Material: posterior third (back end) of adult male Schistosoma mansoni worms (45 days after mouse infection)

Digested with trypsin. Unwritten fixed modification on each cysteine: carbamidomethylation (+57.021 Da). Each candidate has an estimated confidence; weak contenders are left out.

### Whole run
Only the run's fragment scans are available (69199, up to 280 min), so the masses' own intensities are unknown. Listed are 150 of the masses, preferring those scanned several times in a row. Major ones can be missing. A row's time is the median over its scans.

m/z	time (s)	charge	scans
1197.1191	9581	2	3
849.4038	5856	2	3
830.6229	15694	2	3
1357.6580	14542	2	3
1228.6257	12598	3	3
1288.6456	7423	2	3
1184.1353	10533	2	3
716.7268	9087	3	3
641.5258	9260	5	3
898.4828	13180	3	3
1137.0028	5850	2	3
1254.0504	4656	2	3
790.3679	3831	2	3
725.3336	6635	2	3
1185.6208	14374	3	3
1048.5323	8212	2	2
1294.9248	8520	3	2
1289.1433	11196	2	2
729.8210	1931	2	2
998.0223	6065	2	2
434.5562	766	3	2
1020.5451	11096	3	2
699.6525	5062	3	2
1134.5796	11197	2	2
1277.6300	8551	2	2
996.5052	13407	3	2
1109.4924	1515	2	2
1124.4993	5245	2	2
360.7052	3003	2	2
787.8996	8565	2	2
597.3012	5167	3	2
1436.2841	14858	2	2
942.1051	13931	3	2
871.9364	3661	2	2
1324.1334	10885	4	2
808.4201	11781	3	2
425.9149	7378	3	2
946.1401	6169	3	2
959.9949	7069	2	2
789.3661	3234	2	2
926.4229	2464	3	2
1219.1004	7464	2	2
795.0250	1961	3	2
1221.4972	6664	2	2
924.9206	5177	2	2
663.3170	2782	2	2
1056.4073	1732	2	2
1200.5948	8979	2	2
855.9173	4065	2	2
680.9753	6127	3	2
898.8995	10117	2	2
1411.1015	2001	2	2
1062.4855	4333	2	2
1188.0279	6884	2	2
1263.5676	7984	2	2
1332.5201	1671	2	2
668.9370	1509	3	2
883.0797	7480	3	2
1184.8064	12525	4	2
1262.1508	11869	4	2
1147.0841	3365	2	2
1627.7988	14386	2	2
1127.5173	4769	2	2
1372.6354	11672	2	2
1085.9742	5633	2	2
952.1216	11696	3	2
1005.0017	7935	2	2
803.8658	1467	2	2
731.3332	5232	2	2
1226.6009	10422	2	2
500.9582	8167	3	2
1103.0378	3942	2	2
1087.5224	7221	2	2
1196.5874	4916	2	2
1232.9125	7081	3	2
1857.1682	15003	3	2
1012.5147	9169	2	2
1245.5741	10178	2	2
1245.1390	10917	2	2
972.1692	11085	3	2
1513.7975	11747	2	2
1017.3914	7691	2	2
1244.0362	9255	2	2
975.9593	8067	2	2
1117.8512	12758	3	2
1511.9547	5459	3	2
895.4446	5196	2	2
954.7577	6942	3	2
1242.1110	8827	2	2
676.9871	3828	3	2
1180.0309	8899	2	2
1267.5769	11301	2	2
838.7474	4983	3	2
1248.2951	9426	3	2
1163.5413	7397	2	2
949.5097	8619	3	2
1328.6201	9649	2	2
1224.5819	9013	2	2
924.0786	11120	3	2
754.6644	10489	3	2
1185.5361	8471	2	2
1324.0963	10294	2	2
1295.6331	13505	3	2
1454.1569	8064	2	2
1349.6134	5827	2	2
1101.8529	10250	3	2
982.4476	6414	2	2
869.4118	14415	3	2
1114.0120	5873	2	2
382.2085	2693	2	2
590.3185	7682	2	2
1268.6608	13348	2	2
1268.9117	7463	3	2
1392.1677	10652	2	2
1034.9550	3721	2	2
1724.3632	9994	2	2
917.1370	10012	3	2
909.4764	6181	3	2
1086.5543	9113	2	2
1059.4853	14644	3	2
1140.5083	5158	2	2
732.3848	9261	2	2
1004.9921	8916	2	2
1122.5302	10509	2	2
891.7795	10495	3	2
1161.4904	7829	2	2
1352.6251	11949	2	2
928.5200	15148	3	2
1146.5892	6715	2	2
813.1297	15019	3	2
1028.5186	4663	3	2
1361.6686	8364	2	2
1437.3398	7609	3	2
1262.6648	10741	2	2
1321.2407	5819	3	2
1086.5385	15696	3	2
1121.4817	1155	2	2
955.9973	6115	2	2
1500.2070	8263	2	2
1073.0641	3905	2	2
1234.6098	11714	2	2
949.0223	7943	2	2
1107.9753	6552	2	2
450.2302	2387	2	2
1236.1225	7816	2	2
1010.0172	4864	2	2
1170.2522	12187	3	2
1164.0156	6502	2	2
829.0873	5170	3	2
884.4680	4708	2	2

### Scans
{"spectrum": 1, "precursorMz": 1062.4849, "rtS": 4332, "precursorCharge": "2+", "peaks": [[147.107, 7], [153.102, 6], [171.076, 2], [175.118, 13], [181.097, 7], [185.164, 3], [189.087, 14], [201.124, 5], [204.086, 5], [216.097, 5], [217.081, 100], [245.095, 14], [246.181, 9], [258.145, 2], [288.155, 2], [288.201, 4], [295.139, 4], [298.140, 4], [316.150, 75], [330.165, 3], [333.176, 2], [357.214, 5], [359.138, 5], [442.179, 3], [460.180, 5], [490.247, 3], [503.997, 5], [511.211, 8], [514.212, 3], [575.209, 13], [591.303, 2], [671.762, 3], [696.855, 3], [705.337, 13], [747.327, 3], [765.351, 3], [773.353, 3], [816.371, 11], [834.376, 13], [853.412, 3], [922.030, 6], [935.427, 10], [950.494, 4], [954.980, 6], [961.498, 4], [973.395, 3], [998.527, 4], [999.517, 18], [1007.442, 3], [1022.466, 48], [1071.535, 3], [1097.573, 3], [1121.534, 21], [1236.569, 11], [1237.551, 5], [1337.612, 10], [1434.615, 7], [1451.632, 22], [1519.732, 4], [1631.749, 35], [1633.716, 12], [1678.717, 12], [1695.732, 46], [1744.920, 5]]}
Rank 1: SEVIPM[+15.9949]NTDVSTENTDEVK
Estimated probability: 0.99
Also possible: -
Labelled peaks: 217.08 -> b2 | 316.15 -> b3 | 1022.47 -> y9 | 1695.73 -> y15 | 1451.63 -> y13 | 1121.53 -> y10 | 189.09 -> a2 | 245.10 -> int PM[+15.9949] | 705.34 -> y6 | 575.21 -> int PM[+15.9949]NTD | 834.38 -> y7 | 1678.72 -> y15-NH3 | 1236.57 -> y11 | 816.37 -> y7-H2O | 1337.61 -> y12 | 935.43 -> y8 | 246.18 -> y2 | 1434.62 -> y13-NH3 | 357.21 -> y3-H2O | 359.14 -> int PM[+15.9949]N | 216.10 -> int NT | 298.14 -> b3-H2O | 490.25 -> y4 | 288.16 -> a3 | 591.30 -> y5

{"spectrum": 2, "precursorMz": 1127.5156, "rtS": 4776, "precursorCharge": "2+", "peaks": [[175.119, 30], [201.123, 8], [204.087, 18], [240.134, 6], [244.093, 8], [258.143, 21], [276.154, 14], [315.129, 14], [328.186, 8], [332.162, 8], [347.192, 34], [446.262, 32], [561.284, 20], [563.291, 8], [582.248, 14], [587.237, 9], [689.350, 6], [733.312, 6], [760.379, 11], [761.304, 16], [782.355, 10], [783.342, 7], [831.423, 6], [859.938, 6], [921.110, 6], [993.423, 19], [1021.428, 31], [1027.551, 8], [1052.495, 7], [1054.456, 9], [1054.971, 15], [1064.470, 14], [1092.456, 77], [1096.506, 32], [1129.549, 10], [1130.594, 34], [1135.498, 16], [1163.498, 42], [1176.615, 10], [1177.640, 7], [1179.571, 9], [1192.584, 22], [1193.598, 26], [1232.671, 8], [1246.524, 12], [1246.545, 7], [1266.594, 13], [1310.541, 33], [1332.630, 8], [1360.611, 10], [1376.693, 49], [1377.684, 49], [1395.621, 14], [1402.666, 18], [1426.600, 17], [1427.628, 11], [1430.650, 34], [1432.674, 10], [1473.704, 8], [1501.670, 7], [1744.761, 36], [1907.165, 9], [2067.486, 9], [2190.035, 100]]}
Rank 1: ADRDESSPYAAM[+15.9949]LAAQDVAEK
Estimated probability: 0.99
Also possible: -
Labelled peaks: 1092.46 -> b10 | 1163.50 -> b11 | 1744.76 -> b17-CH4SO | 347.19 -> y3 | 1430.65 -> b14-CH4SO | 1310.54 -> b12 | 446.26 -> y4 | 1021.43 -> b9 | 258.14 -> y2-H2O | 561.28 -> y5 | 993.42 -> a9 | 761.30 -> b7 | 1135.50 -> a11 | 276.15 -> y2 | 315.13 -> int AQD | 582.25 -> b11^2+ | 1246.52 -> b12-CH4SO | 760.38 -> y7 | 587.24 -> b5 | 1054.46 -> b20^2+ | 332.16 -> int PYA | 783.34 -> b15^2+ | 733.31 -> a7 | 689.35 -> y6 | 831.42 -> y8

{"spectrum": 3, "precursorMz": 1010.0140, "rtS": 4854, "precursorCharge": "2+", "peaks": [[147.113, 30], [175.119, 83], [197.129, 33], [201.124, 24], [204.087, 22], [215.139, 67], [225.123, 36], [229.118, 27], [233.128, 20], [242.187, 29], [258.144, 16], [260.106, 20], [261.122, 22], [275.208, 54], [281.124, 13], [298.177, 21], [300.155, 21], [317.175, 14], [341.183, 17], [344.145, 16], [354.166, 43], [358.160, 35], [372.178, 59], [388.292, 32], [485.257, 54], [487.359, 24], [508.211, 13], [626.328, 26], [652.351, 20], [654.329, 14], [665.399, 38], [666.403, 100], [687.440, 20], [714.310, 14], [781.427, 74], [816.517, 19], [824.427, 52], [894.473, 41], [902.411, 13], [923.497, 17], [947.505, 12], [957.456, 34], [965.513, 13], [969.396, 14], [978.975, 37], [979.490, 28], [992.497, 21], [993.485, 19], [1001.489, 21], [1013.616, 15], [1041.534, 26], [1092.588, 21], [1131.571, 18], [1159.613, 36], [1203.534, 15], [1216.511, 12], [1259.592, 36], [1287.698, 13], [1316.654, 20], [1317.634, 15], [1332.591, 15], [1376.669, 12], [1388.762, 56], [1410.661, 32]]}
Rank 1: ELEMQTKDEEVAEVLKK
Estimated probability: 0.99
Also possible: -
Labelled peaks: 215.14 -> a2 | 372.18 -> b3 | 1388.76 -> y12 | 275.21 -> y2 | 824.43 -> y14^2+ | 354.17 -> b3-H2O | 225.12 -> b2-H2O | 1159.61 -> y10 | 358.16 -> int EEV | 388.29 -> y3 | 147.11 -> y1 | 487.36 -> y4 | 300.16 -> int EVA | 687.44 -> y6 | 1332.59 -> b11 | 714.31 -> b6-H2O | 1216.51 -> b10-NH3

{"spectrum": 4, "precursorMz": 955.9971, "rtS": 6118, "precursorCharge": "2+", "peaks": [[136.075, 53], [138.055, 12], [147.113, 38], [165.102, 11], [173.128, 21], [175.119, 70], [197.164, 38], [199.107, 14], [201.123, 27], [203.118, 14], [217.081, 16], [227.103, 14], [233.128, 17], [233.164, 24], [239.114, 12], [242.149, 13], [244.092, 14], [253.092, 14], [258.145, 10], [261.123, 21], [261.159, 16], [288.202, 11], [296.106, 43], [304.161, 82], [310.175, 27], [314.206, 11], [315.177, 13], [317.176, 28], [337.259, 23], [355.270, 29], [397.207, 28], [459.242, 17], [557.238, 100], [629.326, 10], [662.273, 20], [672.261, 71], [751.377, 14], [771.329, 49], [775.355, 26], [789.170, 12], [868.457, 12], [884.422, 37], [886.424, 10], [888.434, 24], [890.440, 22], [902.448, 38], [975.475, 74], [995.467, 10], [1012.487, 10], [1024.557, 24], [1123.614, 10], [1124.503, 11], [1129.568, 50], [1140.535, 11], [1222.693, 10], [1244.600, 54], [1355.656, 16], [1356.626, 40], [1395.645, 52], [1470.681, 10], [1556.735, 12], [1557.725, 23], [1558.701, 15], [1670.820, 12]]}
Rank 1: KLISLSEQQLVDCSYK
Estimated probability: 0.99
Also possible: -
Labelled peaks: 557.24 -> y4 | 672.26 -> y5 | 136.08 -> Y immonium | 771.33 -> y6 | 1356.63 -> y11 | 147.11 -> y1 | 884.42 -> y7 | 355.27 -> b3 | 397.21 -> y3 | 310.18 -> y2 | 337.26 -> b3-H2O | 1556.74 -> y13 | 314.21 -> int LIS | 1140.54 -> y9 | 995.47 -> y8-NH3 | 1123.61 -> b10-NH3 | 1222.69 -> b11-NH3 | 1012.49 -> y8

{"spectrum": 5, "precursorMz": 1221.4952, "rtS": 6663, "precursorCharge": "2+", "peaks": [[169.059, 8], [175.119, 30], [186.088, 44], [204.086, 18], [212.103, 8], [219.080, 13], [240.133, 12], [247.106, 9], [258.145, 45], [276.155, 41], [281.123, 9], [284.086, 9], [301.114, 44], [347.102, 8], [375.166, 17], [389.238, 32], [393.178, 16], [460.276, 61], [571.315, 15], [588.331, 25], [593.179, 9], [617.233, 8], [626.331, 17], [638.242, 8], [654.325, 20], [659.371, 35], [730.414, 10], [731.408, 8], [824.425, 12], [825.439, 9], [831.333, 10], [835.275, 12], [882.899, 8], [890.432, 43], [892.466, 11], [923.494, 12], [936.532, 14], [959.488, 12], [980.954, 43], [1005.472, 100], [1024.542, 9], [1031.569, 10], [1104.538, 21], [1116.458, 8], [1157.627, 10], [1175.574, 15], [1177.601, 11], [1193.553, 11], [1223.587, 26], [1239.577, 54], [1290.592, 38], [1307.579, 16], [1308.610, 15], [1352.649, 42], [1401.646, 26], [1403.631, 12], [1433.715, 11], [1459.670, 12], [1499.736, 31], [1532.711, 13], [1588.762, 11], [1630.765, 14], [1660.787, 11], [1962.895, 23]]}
Rank 1: NADMSDDM[+15.9949]QQDAVDCAAQALEK
Estimated probability: 0.90
Also possible: NADM[+15.9949]SDDMQQDAVDCAAQALEK [0.10]
Labelled peaks under the best match: 1005.47 -> y9 | 460.28 -> y4 | 258.15 -> y2-H2O | 301.11 -> b3 | 186.09 -> b2 | 890.43 -> y8 | 276.16 -> y2 | 1290.59 -> y12 | 659.37 -> y6 | 389.24 -> y3 | 1401.65 -> y13-NH3 | 588.33 -> y5 | 1104.54 -> y10 | 1175.57 -> y11 | 571.32 -> y5-NH3 | 219.08 -> int MS | 730.41 -> y7 | 284.09 -> b3-NH3 | 347.10 -> int DCA | 169.06 -> b2-NH3

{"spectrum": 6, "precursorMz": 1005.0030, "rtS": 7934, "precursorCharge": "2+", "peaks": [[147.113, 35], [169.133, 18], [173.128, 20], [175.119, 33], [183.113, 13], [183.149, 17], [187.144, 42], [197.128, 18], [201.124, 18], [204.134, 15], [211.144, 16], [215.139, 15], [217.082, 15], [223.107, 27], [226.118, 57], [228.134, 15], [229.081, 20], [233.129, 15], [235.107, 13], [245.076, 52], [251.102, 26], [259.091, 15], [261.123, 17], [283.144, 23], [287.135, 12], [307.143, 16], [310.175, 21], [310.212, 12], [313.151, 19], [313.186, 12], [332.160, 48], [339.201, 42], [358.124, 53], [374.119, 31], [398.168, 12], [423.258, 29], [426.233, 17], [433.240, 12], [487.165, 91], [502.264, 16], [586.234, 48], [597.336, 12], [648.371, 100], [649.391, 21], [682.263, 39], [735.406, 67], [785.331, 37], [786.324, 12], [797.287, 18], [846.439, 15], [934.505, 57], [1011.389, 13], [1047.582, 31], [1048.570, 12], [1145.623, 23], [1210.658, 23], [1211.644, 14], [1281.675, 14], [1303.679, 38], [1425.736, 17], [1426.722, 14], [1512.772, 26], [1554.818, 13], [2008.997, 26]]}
Rank 1: VSYFSGSAYLAQSPQLYK
Estimated probability: 0.99
Also possible: -
Labelled peaks: 648.37 -> y5 | 735.41 -> y6 | 934.51 -> y8 | 332.16 -> b3-H2O | 339.20 -> int PQL | 147.11 -> y1 | 1047.58 -> y9 | 423.26 -> y3 | 2009.00 -> p | 1512.77 -> y14 | 1210.66 -> y10 | 310.18 -> y2 | 313.15 -> int QSP | 426.23 -> int SPQL | 1425.74 -> y13 | 502.26 -> int PQLY | 846.44 -> y7-NH3 | 1281.68 -> y11 | 287.14 -> int AQS | 398.17 -> int SYF | 313.19 -> int LAQ

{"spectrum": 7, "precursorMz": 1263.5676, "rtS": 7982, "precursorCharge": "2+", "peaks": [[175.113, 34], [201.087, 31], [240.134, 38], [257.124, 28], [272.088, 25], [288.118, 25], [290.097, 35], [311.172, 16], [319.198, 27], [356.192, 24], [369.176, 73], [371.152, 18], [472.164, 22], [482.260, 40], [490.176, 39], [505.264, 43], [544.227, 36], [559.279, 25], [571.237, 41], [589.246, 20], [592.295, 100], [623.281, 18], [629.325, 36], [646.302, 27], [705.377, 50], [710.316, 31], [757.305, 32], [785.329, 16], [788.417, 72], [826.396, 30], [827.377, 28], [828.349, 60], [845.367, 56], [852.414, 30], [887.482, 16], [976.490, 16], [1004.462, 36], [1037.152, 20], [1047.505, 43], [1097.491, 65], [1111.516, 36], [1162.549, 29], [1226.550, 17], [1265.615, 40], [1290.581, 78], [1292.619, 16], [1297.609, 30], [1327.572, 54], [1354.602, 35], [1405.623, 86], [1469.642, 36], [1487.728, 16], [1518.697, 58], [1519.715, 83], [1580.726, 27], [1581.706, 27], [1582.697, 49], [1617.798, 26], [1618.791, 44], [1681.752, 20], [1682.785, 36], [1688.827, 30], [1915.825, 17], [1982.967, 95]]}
Rank 1: AESSDVANAVLDGADCVM[+15.9949]LSGETAK
Estimated probability: 0.99
Also possible: -
Labelled peaks: 592.30 -> y6 | 1405.62 -> y14-CH4SO | 788.42 -> y8-CH4SO | 828.35 -> b9-NH3 | 845.37 -> b9 | 705.38 -> y7 | 1582.70 -> y15 | 505.26 -> y5 | 571.24 -> b6-H2O | 490.18 -> b5 | 1111.52 -> y10 | 1469.64 -> y14 | 290.10 -> int SSD | 1354.60 -> y13 | 757.31 -> b8-NH3 | 201.09 -> b2 | 852.41 -> y8 | 1688.83 -> y17-CH4SO | 1162.55 -> y11-CH4SO | 257.12 -> int ANA | 319.20 -> y3 | 272.09 -> int SSD-H2O | 288.12 -> b3 | 356.19 -> int VANA | 472.16 -> b5-H2O | 589.25 -> b6 | 1681.75 -> y16 | 1226.55 -> y11 | 887.48 -> y9-CH4SO

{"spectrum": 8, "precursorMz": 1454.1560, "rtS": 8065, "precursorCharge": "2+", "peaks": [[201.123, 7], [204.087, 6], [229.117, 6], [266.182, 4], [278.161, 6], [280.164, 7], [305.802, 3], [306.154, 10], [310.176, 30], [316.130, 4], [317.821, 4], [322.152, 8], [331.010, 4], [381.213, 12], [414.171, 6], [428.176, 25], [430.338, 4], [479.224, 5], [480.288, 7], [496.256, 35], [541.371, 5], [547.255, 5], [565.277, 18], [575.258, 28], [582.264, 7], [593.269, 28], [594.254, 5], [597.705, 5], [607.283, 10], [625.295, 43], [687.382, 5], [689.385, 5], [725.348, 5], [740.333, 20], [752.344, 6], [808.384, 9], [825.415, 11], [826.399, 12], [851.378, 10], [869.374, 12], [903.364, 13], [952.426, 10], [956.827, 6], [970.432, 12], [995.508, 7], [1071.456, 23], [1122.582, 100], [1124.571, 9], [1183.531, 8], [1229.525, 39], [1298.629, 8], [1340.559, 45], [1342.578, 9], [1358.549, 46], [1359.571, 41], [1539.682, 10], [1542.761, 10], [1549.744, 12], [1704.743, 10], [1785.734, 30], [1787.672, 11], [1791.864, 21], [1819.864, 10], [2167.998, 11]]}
Rank 1: ESAPAHFETCVEPTNDPSLTVEWYK
Estimated probability: 0.90
Also possible: -
Labelled peaks: 1122.58 -> y9 | 1358.55 -> b12 | 1340.56 -> b12-H2O | 625.30 -> y4 | 1229.53 -> b11 | 496.26 -> y3 | 1785.73 -> b16 | 310.18 -> y2 | 575.26 -> b6-H2O | 593.27 -> b6 | 428.18 -> int PTND | 740.33 -> b7 | 1549.74 -> y13 | 869.37 -> b8 | 970.43 -> b9 | 2168.00 -> y18 | 825.42 -> y6 | 851.38 -> b8-H2O | 607.28 -> y4-H2O | 306.15 -> int PAH | 952.43 -> b9-H2O | 808.38 -> y6-NH3 | 201.12 -> int SL | 582.26 -> int PAHFE | 229.12 -> int VE | 479.22 -> y3-NH3 | 316.13 -> int EW

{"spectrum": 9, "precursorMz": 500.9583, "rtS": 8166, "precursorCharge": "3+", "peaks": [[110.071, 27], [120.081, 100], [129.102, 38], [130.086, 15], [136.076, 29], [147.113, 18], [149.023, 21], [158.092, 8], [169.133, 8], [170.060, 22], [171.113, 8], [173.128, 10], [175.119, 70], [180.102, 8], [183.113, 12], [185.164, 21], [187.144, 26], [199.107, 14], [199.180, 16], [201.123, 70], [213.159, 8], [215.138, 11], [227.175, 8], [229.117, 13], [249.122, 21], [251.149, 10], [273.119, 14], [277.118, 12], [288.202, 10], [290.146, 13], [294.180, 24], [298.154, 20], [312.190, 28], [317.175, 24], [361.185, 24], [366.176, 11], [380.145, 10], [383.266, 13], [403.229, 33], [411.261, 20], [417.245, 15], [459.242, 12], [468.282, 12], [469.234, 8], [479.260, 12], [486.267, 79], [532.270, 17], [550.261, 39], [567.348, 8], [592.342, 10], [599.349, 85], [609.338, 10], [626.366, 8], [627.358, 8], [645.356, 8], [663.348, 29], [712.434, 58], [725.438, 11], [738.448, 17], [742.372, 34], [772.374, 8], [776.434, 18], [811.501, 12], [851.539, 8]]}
Rank 1: WKPTLVLLM[+15.9949]IDR
Estimated probability: 0.99
Also possible: -
Labelled peaks: 599.35 -> y5-CH4SO | 486.27 -> y4-CH4SO | 175.12 -> y1 | 712.43 -> y6-CH4SO | 550.26 -> y4 | 403.23 -> y3 | 663.35 -> y5 | 298.15 -> b2-NH3 | 776.43 -> y6 | 273.12 -> y2-NH3 | 290.15 -> y2 | 811.50 -> y7-CH4SO | 725.44 -> b6 | 609.34 -> b5-NH3 | 158.09 -> b2^2+ | 626.37 -> b5

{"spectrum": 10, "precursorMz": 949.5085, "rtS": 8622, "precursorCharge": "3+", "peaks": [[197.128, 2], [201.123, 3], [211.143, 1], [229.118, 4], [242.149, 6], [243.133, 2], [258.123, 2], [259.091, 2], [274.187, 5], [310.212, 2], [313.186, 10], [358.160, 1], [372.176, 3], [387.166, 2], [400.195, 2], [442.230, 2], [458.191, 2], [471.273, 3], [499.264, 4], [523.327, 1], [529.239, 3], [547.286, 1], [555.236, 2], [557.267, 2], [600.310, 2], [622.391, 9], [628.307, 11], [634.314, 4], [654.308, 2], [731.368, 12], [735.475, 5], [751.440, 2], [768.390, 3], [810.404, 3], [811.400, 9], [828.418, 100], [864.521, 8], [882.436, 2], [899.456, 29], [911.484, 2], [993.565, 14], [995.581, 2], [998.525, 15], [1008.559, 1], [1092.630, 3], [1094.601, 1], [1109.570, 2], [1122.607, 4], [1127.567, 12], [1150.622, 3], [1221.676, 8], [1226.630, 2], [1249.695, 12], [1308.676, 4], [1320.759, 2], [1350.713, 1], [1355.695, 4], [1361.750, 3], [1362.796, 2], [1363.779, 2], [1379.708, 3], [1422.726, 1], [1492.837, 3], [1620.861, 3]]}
Rank 1: AAVAWEPSKPLVIEEVEVAPPSSGEVR
Estimated probability: 0.90
Also possible: -
Labelled peaks: 828.42 -> y8 | 899.46 -> y9 | 998.53 -> y10 | 1127.57 -> y11 | 731.37 -> y7 | 1249.70 -> b12 | 628.31 -> b6 | 313.19 -> b4 | 622.39 -> int PSKPLV | 811.40 -> y8-NH3 | 242.15 -> b3 | 274.19 -> y2 | 499.26 -> b5 | 229.12 -> int EV | 634.31 -> y6 | 1150.62 -> b11 | 1620.86 -> b15 | 810.40 -> y8-H2O | 1379.71 -> y26-NH3^2+ | 372.18 -> int IEE | 471.27 -> a5 | 201.12 -> int EV-CO | 442.23 -> int EPSK | 555.24 -> int PPSSGE | 259.09 -> int EE | 258.12 -> int AW | 243.13 -> int IE | 600.31 -> a6 | 1226.63 -> y12 | 310.21 -> int PLV | 387.17 -> int AWE | 882.44 -> y9-NH3 | 547.29 -> y5 | 523.33 -> int PSKPL | 211.14 -> int PL | 358.16 -> int EEV

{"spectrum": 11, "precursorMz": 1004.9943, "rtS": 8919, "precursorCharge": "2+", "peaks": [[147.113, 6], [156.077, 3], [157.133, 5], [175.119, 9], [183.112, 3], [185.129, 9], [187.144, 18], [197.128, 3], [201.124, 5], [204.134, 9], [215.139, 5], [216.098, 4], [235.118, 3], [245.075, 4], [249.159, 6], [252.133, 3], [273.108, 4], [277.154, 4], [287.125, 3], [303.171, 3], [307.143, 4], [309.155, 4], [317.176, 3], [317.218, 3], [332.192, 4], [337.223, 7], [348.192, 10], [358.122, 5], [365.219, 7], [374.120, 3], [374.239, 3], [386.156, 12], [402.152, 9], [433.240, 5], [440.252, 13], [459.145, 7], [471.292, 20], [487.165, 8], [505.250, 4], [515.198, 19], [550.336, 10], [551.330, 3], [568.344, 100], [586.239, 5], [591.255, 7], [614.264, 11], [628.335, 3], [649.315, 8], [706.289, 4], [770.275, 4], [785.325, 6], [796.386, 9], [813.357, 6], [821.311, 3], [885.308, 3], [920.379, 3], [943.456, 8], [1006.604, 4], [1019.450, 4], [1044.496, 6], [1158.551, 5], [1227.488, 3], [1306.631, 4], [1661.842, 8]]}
Rank 1: ALYLSDNDFECIPPGIGK
Estimated probability: 0.90
Also possible: -
Labelled peaks: 568.34 -> y6 | 471.29 -> y5 | 348.19 -> b3 | 185.13 -> b2 | 204.13 -> y2 | 365.22 -> int IPPG | 147.11 -> y1 | 157.13 -> a2 | 252.13 -> int PPG | 317.22 -> y3 | 374.24 -> y4

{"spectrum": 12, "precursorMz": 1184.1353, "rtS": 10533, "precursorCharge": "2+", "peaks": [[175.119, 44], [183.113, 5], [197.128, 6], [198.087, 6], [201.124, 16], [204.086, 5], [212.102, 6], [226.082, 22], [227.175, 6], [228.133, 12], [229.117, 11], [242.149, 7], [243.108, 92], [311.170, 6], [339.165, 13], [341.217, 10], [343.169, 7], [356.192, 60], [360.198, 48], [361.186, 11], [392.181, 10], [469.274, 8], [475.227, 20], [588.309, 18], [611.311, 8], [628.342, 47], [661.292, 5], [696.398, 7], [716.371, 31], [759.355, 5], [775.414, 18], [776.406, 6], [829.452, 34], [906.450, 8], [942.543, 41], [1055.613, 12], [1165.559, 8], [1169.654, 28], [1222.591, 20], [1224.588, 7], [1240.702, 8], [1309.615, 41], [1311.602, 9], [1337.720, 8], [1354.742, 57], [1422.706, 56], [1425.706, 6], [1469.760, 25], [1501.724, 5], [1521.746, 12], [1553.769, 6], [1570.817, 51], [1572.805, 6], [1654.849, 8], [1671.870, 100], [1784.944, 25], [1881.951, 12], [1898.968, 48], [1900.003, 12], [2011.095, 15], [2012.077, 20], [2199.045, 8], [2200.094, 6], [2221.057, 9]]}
Rank 1: NQILNLTTDNANILLQIDNAR
Estimated probability: 0.99
Also possible: -
Labelled peaks: 1671.87 -> y15 | 243.11 -> b2 | 356.19 -> b3 | 1354.74 -> y12 | 1570.82 -> y14 | 360.20 -> y3 | 1898.97 -> y17 | 175.12 -> y1 | 942.54 -> y8 | 829.45 -> y7 | 716.37 -> y6 | 1169.65 -> y10 | 1784.94 -> y16 | 1469.76 -> y13 | 226.08 -> b2-NH3 | 475.23 -> y4 | 2012.08 -> y18 | 588.31 -> y5 | 201.12 -> int ID-CO | 339.17 -> b3-NH3 | 228.13 -> int LN | 1055.61 -> y9 | 1881.95 -> y17-NH3 | 229.12 -> int ID | 341.22 -> int ILN | 469.27 -> b4 | 1337.72 -> y12-NH3 | 1654.85 -> y15-NH3 | 1240.70 -> y11 | 696.40 -> b6 | 343.17 -> y3-NH3 | 242.15 -> int QI | 227.18 -> int IL | 1425.71 -> b13 | 1553.77 -> y14-NH3

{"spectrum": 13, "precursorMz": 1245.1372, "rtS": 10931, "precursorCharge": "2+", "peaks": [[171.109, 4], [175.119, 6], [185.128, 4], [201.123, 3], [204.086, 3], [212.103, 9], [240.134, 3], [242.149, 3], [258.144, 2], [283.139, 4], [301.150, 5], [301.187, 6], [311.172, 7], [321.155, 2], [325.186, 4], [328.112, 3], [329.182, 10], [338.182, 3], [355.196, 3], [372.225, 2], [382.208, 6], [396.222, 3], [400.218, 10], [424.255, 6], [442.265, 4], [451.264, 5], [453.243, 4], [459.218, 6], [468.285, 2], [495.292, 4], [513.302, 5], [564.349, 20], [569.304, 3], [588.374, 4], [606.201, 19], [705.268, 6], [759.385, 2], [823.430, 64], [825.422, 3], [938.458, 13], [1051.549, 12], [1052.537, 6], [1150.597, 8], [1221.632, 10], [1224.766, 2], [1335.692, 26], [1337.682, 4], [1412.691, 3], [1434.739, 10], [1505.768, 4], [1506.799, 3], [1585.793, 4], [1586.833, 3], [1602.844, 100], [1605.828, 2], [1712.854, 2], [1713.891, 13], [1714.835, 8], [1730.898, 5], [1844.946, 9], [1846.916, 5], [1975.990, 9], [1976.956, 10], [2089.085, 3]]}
Rank 1: ASAVALMDQPAVNAVIDGSDIIYR
Estimated probability: 0.99
Also possible: -
Labelled peaks: 1602.84 -> y15 | 823.43 -> y7 | 1335.69 -> y12 | 564.35 -> y4 | 938.46 -> y8 | 1713.89 -> y16-NH3 | 1051.55 -> y9 | 1976.96 -> y18 | 329.18 -> b4 | 1434.74 -> y13 | 400.22 -> b5 | 1221.63 -> y11 | 212.10 -> b3-H2O | 1150.60 -> y10 | 311.17 -> b4-H2O | 175.12 -> y1 | 301.19 -> a4 | 382.21 -> b5-H2O | 1730.90 -> y16 | 451.26 -> y3 | 513.30 -> b6 | 1505.77 -> y14 | 453.24 -> int PAVNA | 495.29 -> b6-H2O | 1585.79 -> y15-NH3 | 185.13 -> int AL | 242.15 -> int AVA | 240.13 -> int SAV-H2O | 338.18 -> y2 | 396.22 -> int QPAV | 258.14 -> int SAV | 372.23 -> a5 | 321.16 -> y2-NH3

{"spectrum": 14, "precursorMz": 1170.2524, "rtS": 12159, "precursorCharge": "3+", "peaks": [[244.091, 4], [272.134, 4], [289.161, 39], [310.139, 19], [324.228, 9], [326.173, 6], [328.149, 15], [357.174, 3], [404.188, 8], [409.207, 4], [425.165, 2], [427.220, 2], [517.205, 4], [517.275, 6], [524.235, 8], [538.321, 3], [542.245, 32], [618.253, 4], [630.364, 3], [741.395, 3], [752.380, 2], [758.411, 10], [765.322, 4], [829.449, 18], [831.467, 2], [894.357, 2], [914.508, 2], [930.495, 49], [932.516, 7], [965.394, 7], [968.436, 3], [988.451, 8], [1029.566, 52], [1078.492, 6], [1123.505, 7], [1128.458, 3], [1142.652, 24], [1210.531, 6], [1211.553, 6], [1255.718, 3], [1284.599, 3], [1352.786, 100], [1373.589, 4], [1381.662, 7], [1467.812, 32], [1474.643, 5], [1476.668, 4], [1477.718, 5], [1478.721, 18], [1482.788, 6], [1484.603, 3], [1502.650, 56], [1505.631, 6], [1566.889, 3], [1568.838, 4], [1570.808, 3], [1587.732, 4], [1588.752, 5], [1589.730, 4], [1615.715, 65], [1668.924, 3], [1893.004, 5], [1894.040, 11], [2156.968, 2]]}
Rank 1: SSSLYAEFTHSYEIPETVDPLLVTAQLIDNR
Estimated probability: 0.99
Also possible: -
Labelled peaks: 1352.79 -> y12 | 1615.72 -> b14 | 1502.65 -> b13 | 1029.57 -> y9 | 930.50 -> y8 | 289.16 -> y2 | 1467.81 -> y13 | 542.25 -> int PETVD | 1142.65 -> y10 | 310.14 -> int PET-H2O | 829.45 -> y7 | 328.15 -> int PET | 1894.04 -> y17 | 758.41 -> y6 | 324.23 -> int PLL | 404.19 -> y3 | 1123.51 -> b10 | 517.28 -> y4 | 1210.53 -> b11 | 326.17 -> int DPL | 1477.72 -> y26-NH3^2+ | 1474.64 -> a13 | 244.09 -> b3-H2O | 272.13 -> y2-NH3 | 517.21 -> int HSYE | 1373.59 -> b12 | 1587.73 -> a14 | 1566.89 -> y14 | 741.40 -> y6-NH3 | 1255.72 -> y11 | 357.17 -> b4-H2O | 630.36 -> y5 | 968.44 -> b9-H2O | 427.22 -> int PETV | 2156.97 -> b19

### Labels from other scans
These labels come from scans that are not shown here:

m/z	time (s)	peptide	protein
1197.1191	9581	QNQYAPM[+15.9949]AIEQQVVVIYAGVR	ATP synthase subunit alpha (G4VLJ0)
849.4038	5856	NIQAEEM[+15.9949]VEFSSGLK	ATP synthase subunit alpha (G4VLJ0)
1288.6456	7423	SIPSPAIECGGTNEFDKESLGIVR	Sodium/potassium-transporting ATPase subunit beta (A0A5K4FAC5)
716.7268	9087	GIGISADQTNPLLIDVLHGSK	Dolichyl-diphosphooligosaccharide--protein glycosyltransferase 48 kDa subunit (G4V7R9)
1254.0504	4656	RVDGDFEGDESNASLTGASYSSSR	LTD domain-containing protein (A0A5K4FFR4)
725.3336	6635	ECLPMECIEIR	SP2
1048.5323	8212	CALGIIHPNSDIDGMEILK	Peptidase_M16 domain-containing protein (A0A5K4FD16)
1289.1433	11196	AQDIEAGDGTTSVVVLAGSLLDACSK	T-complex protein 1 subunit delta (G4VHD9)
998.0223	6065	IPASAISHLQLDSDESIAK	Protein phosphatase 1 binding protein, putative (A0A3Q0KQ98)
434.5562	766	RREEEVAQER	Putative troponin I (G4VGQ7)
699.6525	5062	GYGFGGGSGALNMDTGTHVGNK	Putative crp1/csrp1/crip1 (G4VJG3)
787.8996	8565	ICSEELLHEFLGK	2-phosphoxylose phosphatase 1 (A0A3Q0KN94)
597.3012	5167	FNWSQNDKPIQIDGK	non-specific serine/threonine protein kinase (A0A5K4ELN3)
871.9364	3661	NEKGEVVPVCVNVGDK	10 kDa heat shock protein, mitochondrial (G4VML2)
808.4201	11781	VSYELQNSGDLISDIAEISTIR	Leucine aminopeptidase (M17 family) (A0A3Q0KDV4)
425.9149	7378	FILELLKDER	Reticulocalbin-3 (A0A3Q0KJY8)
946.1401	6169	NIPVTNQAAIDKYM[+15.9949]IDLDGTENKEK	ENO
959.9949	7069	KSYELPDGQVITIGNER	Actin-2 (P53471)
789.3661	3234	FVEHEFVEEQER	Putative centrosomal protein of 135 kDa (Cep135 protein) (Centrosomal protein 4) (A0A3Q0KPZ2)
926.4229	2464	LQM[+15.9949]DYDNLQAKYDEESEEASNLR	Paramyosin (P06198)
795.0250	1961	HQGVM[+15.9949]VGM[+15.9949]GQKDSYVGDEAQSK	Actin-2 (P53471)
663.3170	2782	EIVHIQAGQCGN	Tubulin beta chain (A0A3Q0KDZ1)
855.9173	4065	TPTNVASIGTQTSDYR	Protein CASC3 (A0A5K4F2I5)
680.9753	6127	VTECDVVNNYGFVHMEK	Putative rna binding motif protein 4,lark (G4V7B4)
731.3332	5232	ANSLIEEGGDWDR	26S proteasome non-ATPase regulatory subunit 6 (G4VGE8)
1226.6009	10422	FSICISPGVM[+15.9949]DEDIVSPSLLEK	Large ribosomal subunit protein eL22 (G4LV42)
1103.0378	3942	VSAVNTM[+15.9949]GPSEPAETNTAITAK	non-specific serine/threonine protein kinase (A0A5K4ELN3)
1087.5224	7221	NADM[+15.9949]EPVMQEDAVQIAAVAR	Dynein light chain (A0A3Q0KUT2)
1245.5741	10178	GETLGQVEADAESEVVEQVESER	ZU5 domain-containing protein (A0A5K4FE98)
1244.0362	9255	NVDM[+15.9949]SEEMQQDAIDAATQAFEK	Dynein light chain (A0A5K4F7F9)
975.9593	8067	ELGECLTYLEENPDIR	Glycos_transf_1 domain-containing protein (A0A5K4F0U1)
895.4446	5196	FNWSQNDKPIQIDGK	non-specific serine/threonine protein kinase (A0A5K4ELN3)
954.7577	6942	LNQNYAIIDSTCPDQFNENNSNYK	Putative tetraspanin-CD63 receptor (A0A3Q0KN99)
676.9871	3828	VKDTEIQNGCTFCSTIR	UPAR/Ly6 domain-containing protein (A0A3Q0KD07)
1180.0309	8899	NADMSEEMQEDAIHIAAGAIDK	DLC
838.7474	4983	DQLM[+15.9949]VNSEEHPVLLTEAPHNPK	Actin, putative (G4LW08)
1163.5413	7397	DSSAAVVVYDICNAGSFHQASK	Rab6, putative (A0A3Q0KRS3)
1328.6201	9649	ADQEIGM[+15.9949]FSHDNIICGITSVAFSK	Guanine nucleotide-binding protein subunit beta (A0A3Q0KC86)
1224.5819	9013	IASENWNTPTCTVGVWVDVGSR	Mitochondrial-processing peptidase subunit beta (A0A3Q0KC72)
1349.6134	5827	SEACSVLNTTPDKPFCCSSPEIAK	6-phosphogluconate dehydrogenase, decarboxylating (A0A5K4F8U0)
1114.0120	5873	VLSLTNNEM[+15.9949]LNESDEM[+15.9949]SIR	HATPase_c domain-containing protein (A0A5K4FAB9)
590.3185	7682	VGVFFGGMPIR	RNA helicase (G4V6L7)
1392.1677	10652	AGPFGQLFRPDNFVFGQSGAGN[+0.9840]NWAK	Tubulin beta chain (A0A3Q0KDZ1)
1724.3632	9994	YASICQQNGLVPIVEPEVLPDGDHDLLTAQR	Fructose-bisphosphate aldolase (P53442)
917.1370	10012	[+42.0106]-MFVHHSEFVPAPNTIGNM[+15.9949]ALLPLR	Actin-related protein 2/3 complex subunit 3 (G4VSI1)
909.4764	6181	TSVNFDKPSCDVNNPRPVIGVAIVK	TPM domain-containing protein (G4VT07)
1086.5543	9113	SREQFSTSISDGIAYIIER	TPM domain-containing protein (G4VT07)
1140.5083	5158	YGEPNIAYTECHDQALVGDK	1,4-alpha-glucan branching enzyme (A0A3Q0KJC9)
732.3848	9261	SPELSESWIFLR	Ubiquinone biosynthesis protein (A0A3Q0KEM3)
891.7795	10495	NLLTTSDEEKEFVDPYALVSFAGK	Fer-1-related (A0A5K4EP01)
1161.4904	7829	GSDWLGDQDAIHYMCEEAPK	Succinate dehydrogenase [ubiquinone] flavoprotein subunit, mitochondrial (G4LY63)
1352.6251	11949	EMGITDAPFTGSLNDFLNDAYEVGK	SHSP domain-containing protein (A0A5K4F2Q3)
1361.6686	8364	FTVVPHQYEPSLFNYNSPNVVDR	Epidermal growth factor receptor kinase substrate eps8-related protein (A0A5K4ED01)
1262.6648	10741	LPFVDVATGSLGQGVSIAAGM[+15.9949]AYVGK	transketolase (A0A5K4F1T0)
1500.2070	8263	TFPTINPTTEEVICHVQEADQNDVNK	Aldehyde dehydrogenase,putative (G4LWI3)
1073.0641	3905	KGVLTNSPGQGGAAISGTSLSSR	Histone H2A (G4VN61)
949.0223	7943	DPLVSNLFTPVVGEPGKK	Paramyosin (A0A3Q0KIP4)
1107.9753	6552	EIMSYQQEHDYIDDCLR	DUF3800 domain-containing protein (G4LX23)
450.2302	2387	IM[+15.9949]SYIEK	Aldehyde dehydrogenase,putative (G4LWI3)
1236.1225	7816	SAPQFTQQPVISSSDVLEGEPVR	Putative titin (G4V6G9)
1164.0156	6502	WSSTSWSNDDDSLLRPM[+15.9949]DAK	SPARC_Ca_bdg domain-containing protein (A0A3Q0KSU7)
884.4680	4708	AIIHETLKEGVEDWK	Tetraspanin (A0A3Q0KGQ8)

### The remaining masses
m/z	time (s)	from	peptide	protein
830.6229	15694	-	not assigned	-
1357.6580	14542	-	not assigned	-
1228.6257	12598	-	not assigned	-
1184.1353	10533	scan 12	NQILNLTTDNANILLQIDNAR	KRT10 of Homo sapiens (or a close relative), a contaminant
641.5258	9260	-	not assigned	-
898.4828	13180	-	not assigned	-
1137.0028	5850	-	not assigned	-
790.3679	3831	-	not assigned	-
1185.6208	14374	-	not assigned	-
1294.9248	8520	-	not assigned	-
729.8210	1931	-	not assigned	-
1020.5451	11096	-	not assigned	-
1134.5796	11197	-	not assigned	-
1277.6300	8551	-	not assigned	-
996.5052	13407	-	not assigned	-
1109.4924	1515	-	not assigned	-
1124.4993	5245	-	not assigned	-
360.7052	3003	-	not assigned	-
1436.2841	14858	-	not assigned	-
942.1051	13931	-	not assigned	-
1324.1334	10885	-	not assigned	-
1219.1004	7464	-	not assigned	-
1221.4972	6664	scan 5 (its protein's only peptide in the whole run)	NADMSDDM[+15.9949]QQDAVDCAAQALEK (site uncertain)	Dynein light chain (G4VB75) (rests on one peptide)
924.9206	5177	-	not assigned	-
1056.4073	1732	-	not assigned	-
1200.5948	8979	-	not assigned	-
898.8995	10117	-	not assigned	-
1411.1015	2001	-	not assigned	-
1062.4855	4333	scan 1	SEVIPM[+15.9949]NTDVSTENTDEVK	DH domain-containing protein (A0A3Q0KQR6)
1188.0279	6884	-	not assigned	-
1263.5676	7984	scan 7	AESSDVANAVLDGADCVM[+15.9949]LSGETAK	Pyruvate kinase (A0A3Q0KH21)
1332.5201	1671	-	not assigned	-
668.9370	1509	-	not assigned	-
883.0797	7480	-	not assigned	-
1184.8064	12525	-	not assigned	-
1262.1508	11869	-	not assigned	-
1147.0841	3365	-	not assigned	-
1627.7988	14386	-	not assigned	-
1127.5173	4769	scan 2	ADRDESSPYAAM[+15.9949]LAAQDVAEK	Putative 40s ribosomal protein S14 (G4VHS0)
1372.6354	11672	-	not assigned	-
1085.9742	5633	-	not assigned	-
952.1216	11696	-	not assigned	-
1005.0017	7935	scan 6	VSYFSGSAYLAQSPQLYK	Aspartate--tRNA ligase, cytoplasmic (G4VJ11)
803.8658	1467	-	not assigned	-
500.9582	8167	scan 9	WKPTLVLLM[+15.9949]IDR	Actin-related protein 2/3 complex subunit (A0A5K4F1Q8)
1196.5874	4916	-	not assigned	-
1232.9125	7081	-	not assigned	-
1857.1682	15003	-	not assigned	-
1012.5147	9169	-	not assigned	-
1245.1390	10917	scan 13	ASAVALMDQPAVNAVIDGSDIIYR	Dihydrolipoyllysine-residue succinyltransferase component of 2-oxoglutarate dehydrogenase complex, mitochondrial (A0A3Q0KJW2)
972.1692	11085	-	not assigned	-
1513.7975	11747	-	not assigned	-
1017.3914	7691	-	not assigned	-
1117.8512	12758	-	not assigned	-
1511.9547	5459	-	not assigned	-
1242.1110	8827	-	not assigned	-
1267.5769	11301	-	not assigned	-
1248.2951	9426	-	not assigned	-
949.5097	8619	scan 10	AAVAWEPSKPLVIEEVEVAPPSSGEVR	S-(hydroxymethyl)glutathione dehydrogenase (G4VR32)
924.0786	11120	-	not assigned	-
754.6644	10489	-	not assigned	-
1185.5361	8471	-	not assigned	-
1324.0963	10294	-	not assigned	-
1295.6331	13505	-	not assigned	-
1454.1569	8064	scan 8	ESAPAHFETCVEPTNDPSLTVEWYK	Kettin/titin-related protein (A0A5K4F288)
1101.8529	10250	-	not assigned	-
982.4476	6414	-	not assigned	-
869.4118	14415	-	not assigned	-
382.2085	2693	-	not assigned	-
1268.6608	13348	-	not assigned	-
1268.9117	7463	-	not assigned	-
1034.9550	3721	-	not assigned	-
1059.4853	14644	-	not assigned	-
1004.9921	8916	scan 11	ALYLSDNDFECIPPGIGK	Ras suppressor protein 1 (A0A5K4FEG8)
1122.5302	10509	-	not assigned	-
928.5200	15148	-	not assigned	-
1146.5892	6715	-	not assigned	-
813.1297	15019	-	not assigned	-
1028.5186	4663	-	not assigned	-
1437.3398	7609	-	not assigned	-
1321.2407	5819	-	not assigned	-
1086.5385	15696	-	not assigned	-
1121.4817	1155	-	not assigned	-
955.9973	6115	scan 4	KLISLSEQQLVDCSYK	Cathepsin L (A0A5K4FCS2)
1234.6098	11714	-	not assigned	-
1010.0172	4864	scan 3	ELEMQTKDEEVAEVLKK	Tropomyosin-2 (P42638)
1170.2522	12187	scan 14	SSSLYAEFTHSYEIPETVDPLLVTAQLIDNR	Major egg antigen (A0A5K4F2D7)
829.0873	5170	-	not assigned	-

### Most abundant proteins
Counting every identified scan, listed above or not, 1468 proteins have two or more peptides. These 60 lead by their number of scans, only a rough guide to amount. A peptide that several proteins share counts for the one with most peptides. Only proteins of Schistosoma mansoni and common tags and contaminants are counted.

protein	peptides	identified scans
Actin-2 (P53471)	94	2392
Paramyosin (A0A3Q0KIP4)	155	619
Aldehyde dehydrogenase,putative (G4LWI3)	46	485
Glyceraldehyde-3-phosphate dehydrogenase (P20287)	32	432
Fructose-bisphosphate aldolase (P53442)	39	416
Alpha-1,4 glucan phosphorylase (A0A3Q0KNL7)	66	376
Paramyosin (P06198)	82	375
Heat shock 70 kDa protein homolog (P08418)	52	349
Pyruvate kinase (A0A3Q0KH21)	46	347
Tubulin beta chain (A0A3Q0KDZ1)	44	346
Tubulin alpha chain (sat1, Q26595)	35	313
Tropomyosin-1 (P42637)	32	220
Elongation factor 1-alpha (G4VAD2)	32	207
Tropomyosin-2 (P42638)	42	202
Actin-1 (P53470)	12	196
Heat shock protein HSP60, putative (A0A3Q0KC41)	42	193
Fimbrin, putative (A0A3Q0KEJ8)	39	183
Putative myosin light chain 1 (A0A3Q0KF84)	23	183
L-lactate dehydrogenase (G4VQZ5)	27	177
ADP/ATP translocase (A0A3Q0KI71)	20	172
Putative heat shock protein (A0A3Q0KHG3)	47	168
14-3-3 epsilon (Q9U491)	23	163
ATP synthase subunit beta (A0A3Q0KEM2)	27	159
Sm 20.8 (Sm 20.8, P91804)	22	151
Antigen Sm21.7 (SM21.7, P32070)	16	150
14-3-3 protein homolog 1 (Q26540)	29	147
Basement membrane-specific heparan sulfate proteoglycan core protein (A0A5K4F322)	116	146
ATP synthase subunit alpha (G4VLJ0)	30	146
Putative gelsolin (A0A3Q0KUI2)	21	146
Probable dynein light chain (Q94748)	8	141
non-specific serine/threonine protein kinase (A0A5K4ELN3)	115	140
Troponin t, invertebrate, putative (A0A5K4EZE2)	27	138
Tegument antigen (A12, P14202)	15	137
Family C2 unassigned peptidase (C02 family) (A0A3Q0KJ03)	49	136
Filamin (A0A3Q0KB95)	84	134
LTD domain-containing protein (A0A5K4FFR4)	50	131
Transforming growth factor-beta-induced protein ig-h3 (A0A3Q0KT37)	39	131
Dynein light chain (DLC, Q94758)	8	131
Spectrin alpha chain (A0A5K4F8H0)	91	128
Glucose-6-phosphate isomerase (G4VPH5)	33	124
Calpain (P27730)	41	122
Phosphoglycerate kinase (PGK, P41759)	30	121
Trypsin (P00761, Sus scrofa), a common contaminant	13	118
Enolase (ENO, Q27877)	29	116
200-kDa GPI-anchored surface glycoprotein (A0A3Q0KCT5)	51	113
transketolase (A0A5K4F1T0)	33	113
Glutathione S-transferase class-mu 28 kDa isozyme (GST28, P09792)	22	112
2,3-bisphosphoglycerate-dependent phosphoglycerate mutase (Smp_096760, G4VJD5)	15	111
Thioredoxin peroxidase (TPx-2, Q9Y0D3)	17	110
Annexin B2 (C3VEV0)	28	107
Calponin (A0A3Q0KL35)	20	99
Myosin regulatory light chain, putative (G4LUD9)	19	99
Putative heat shock protein 70 (Hsp70) (G4V910)	30	92
Spectrin beta chain (A0A3Q0KNV9)	59	89
Erythrocyte membrane protein, putative (A0A5K4F7L8)	45	88
NADH-cytochrome b5 reductase (G4LXR9)	21	88
Sh3 domain grb2-like protein B1 (Endophilin B1) (G4V6X1)	21	88
EF-hand domain-containing protein (A0A5K4FCA5)	29	86
Protein disulfide-isomerase (G4LYC3)	34	85
Putative gelsolin (G4VIJ1)	28	83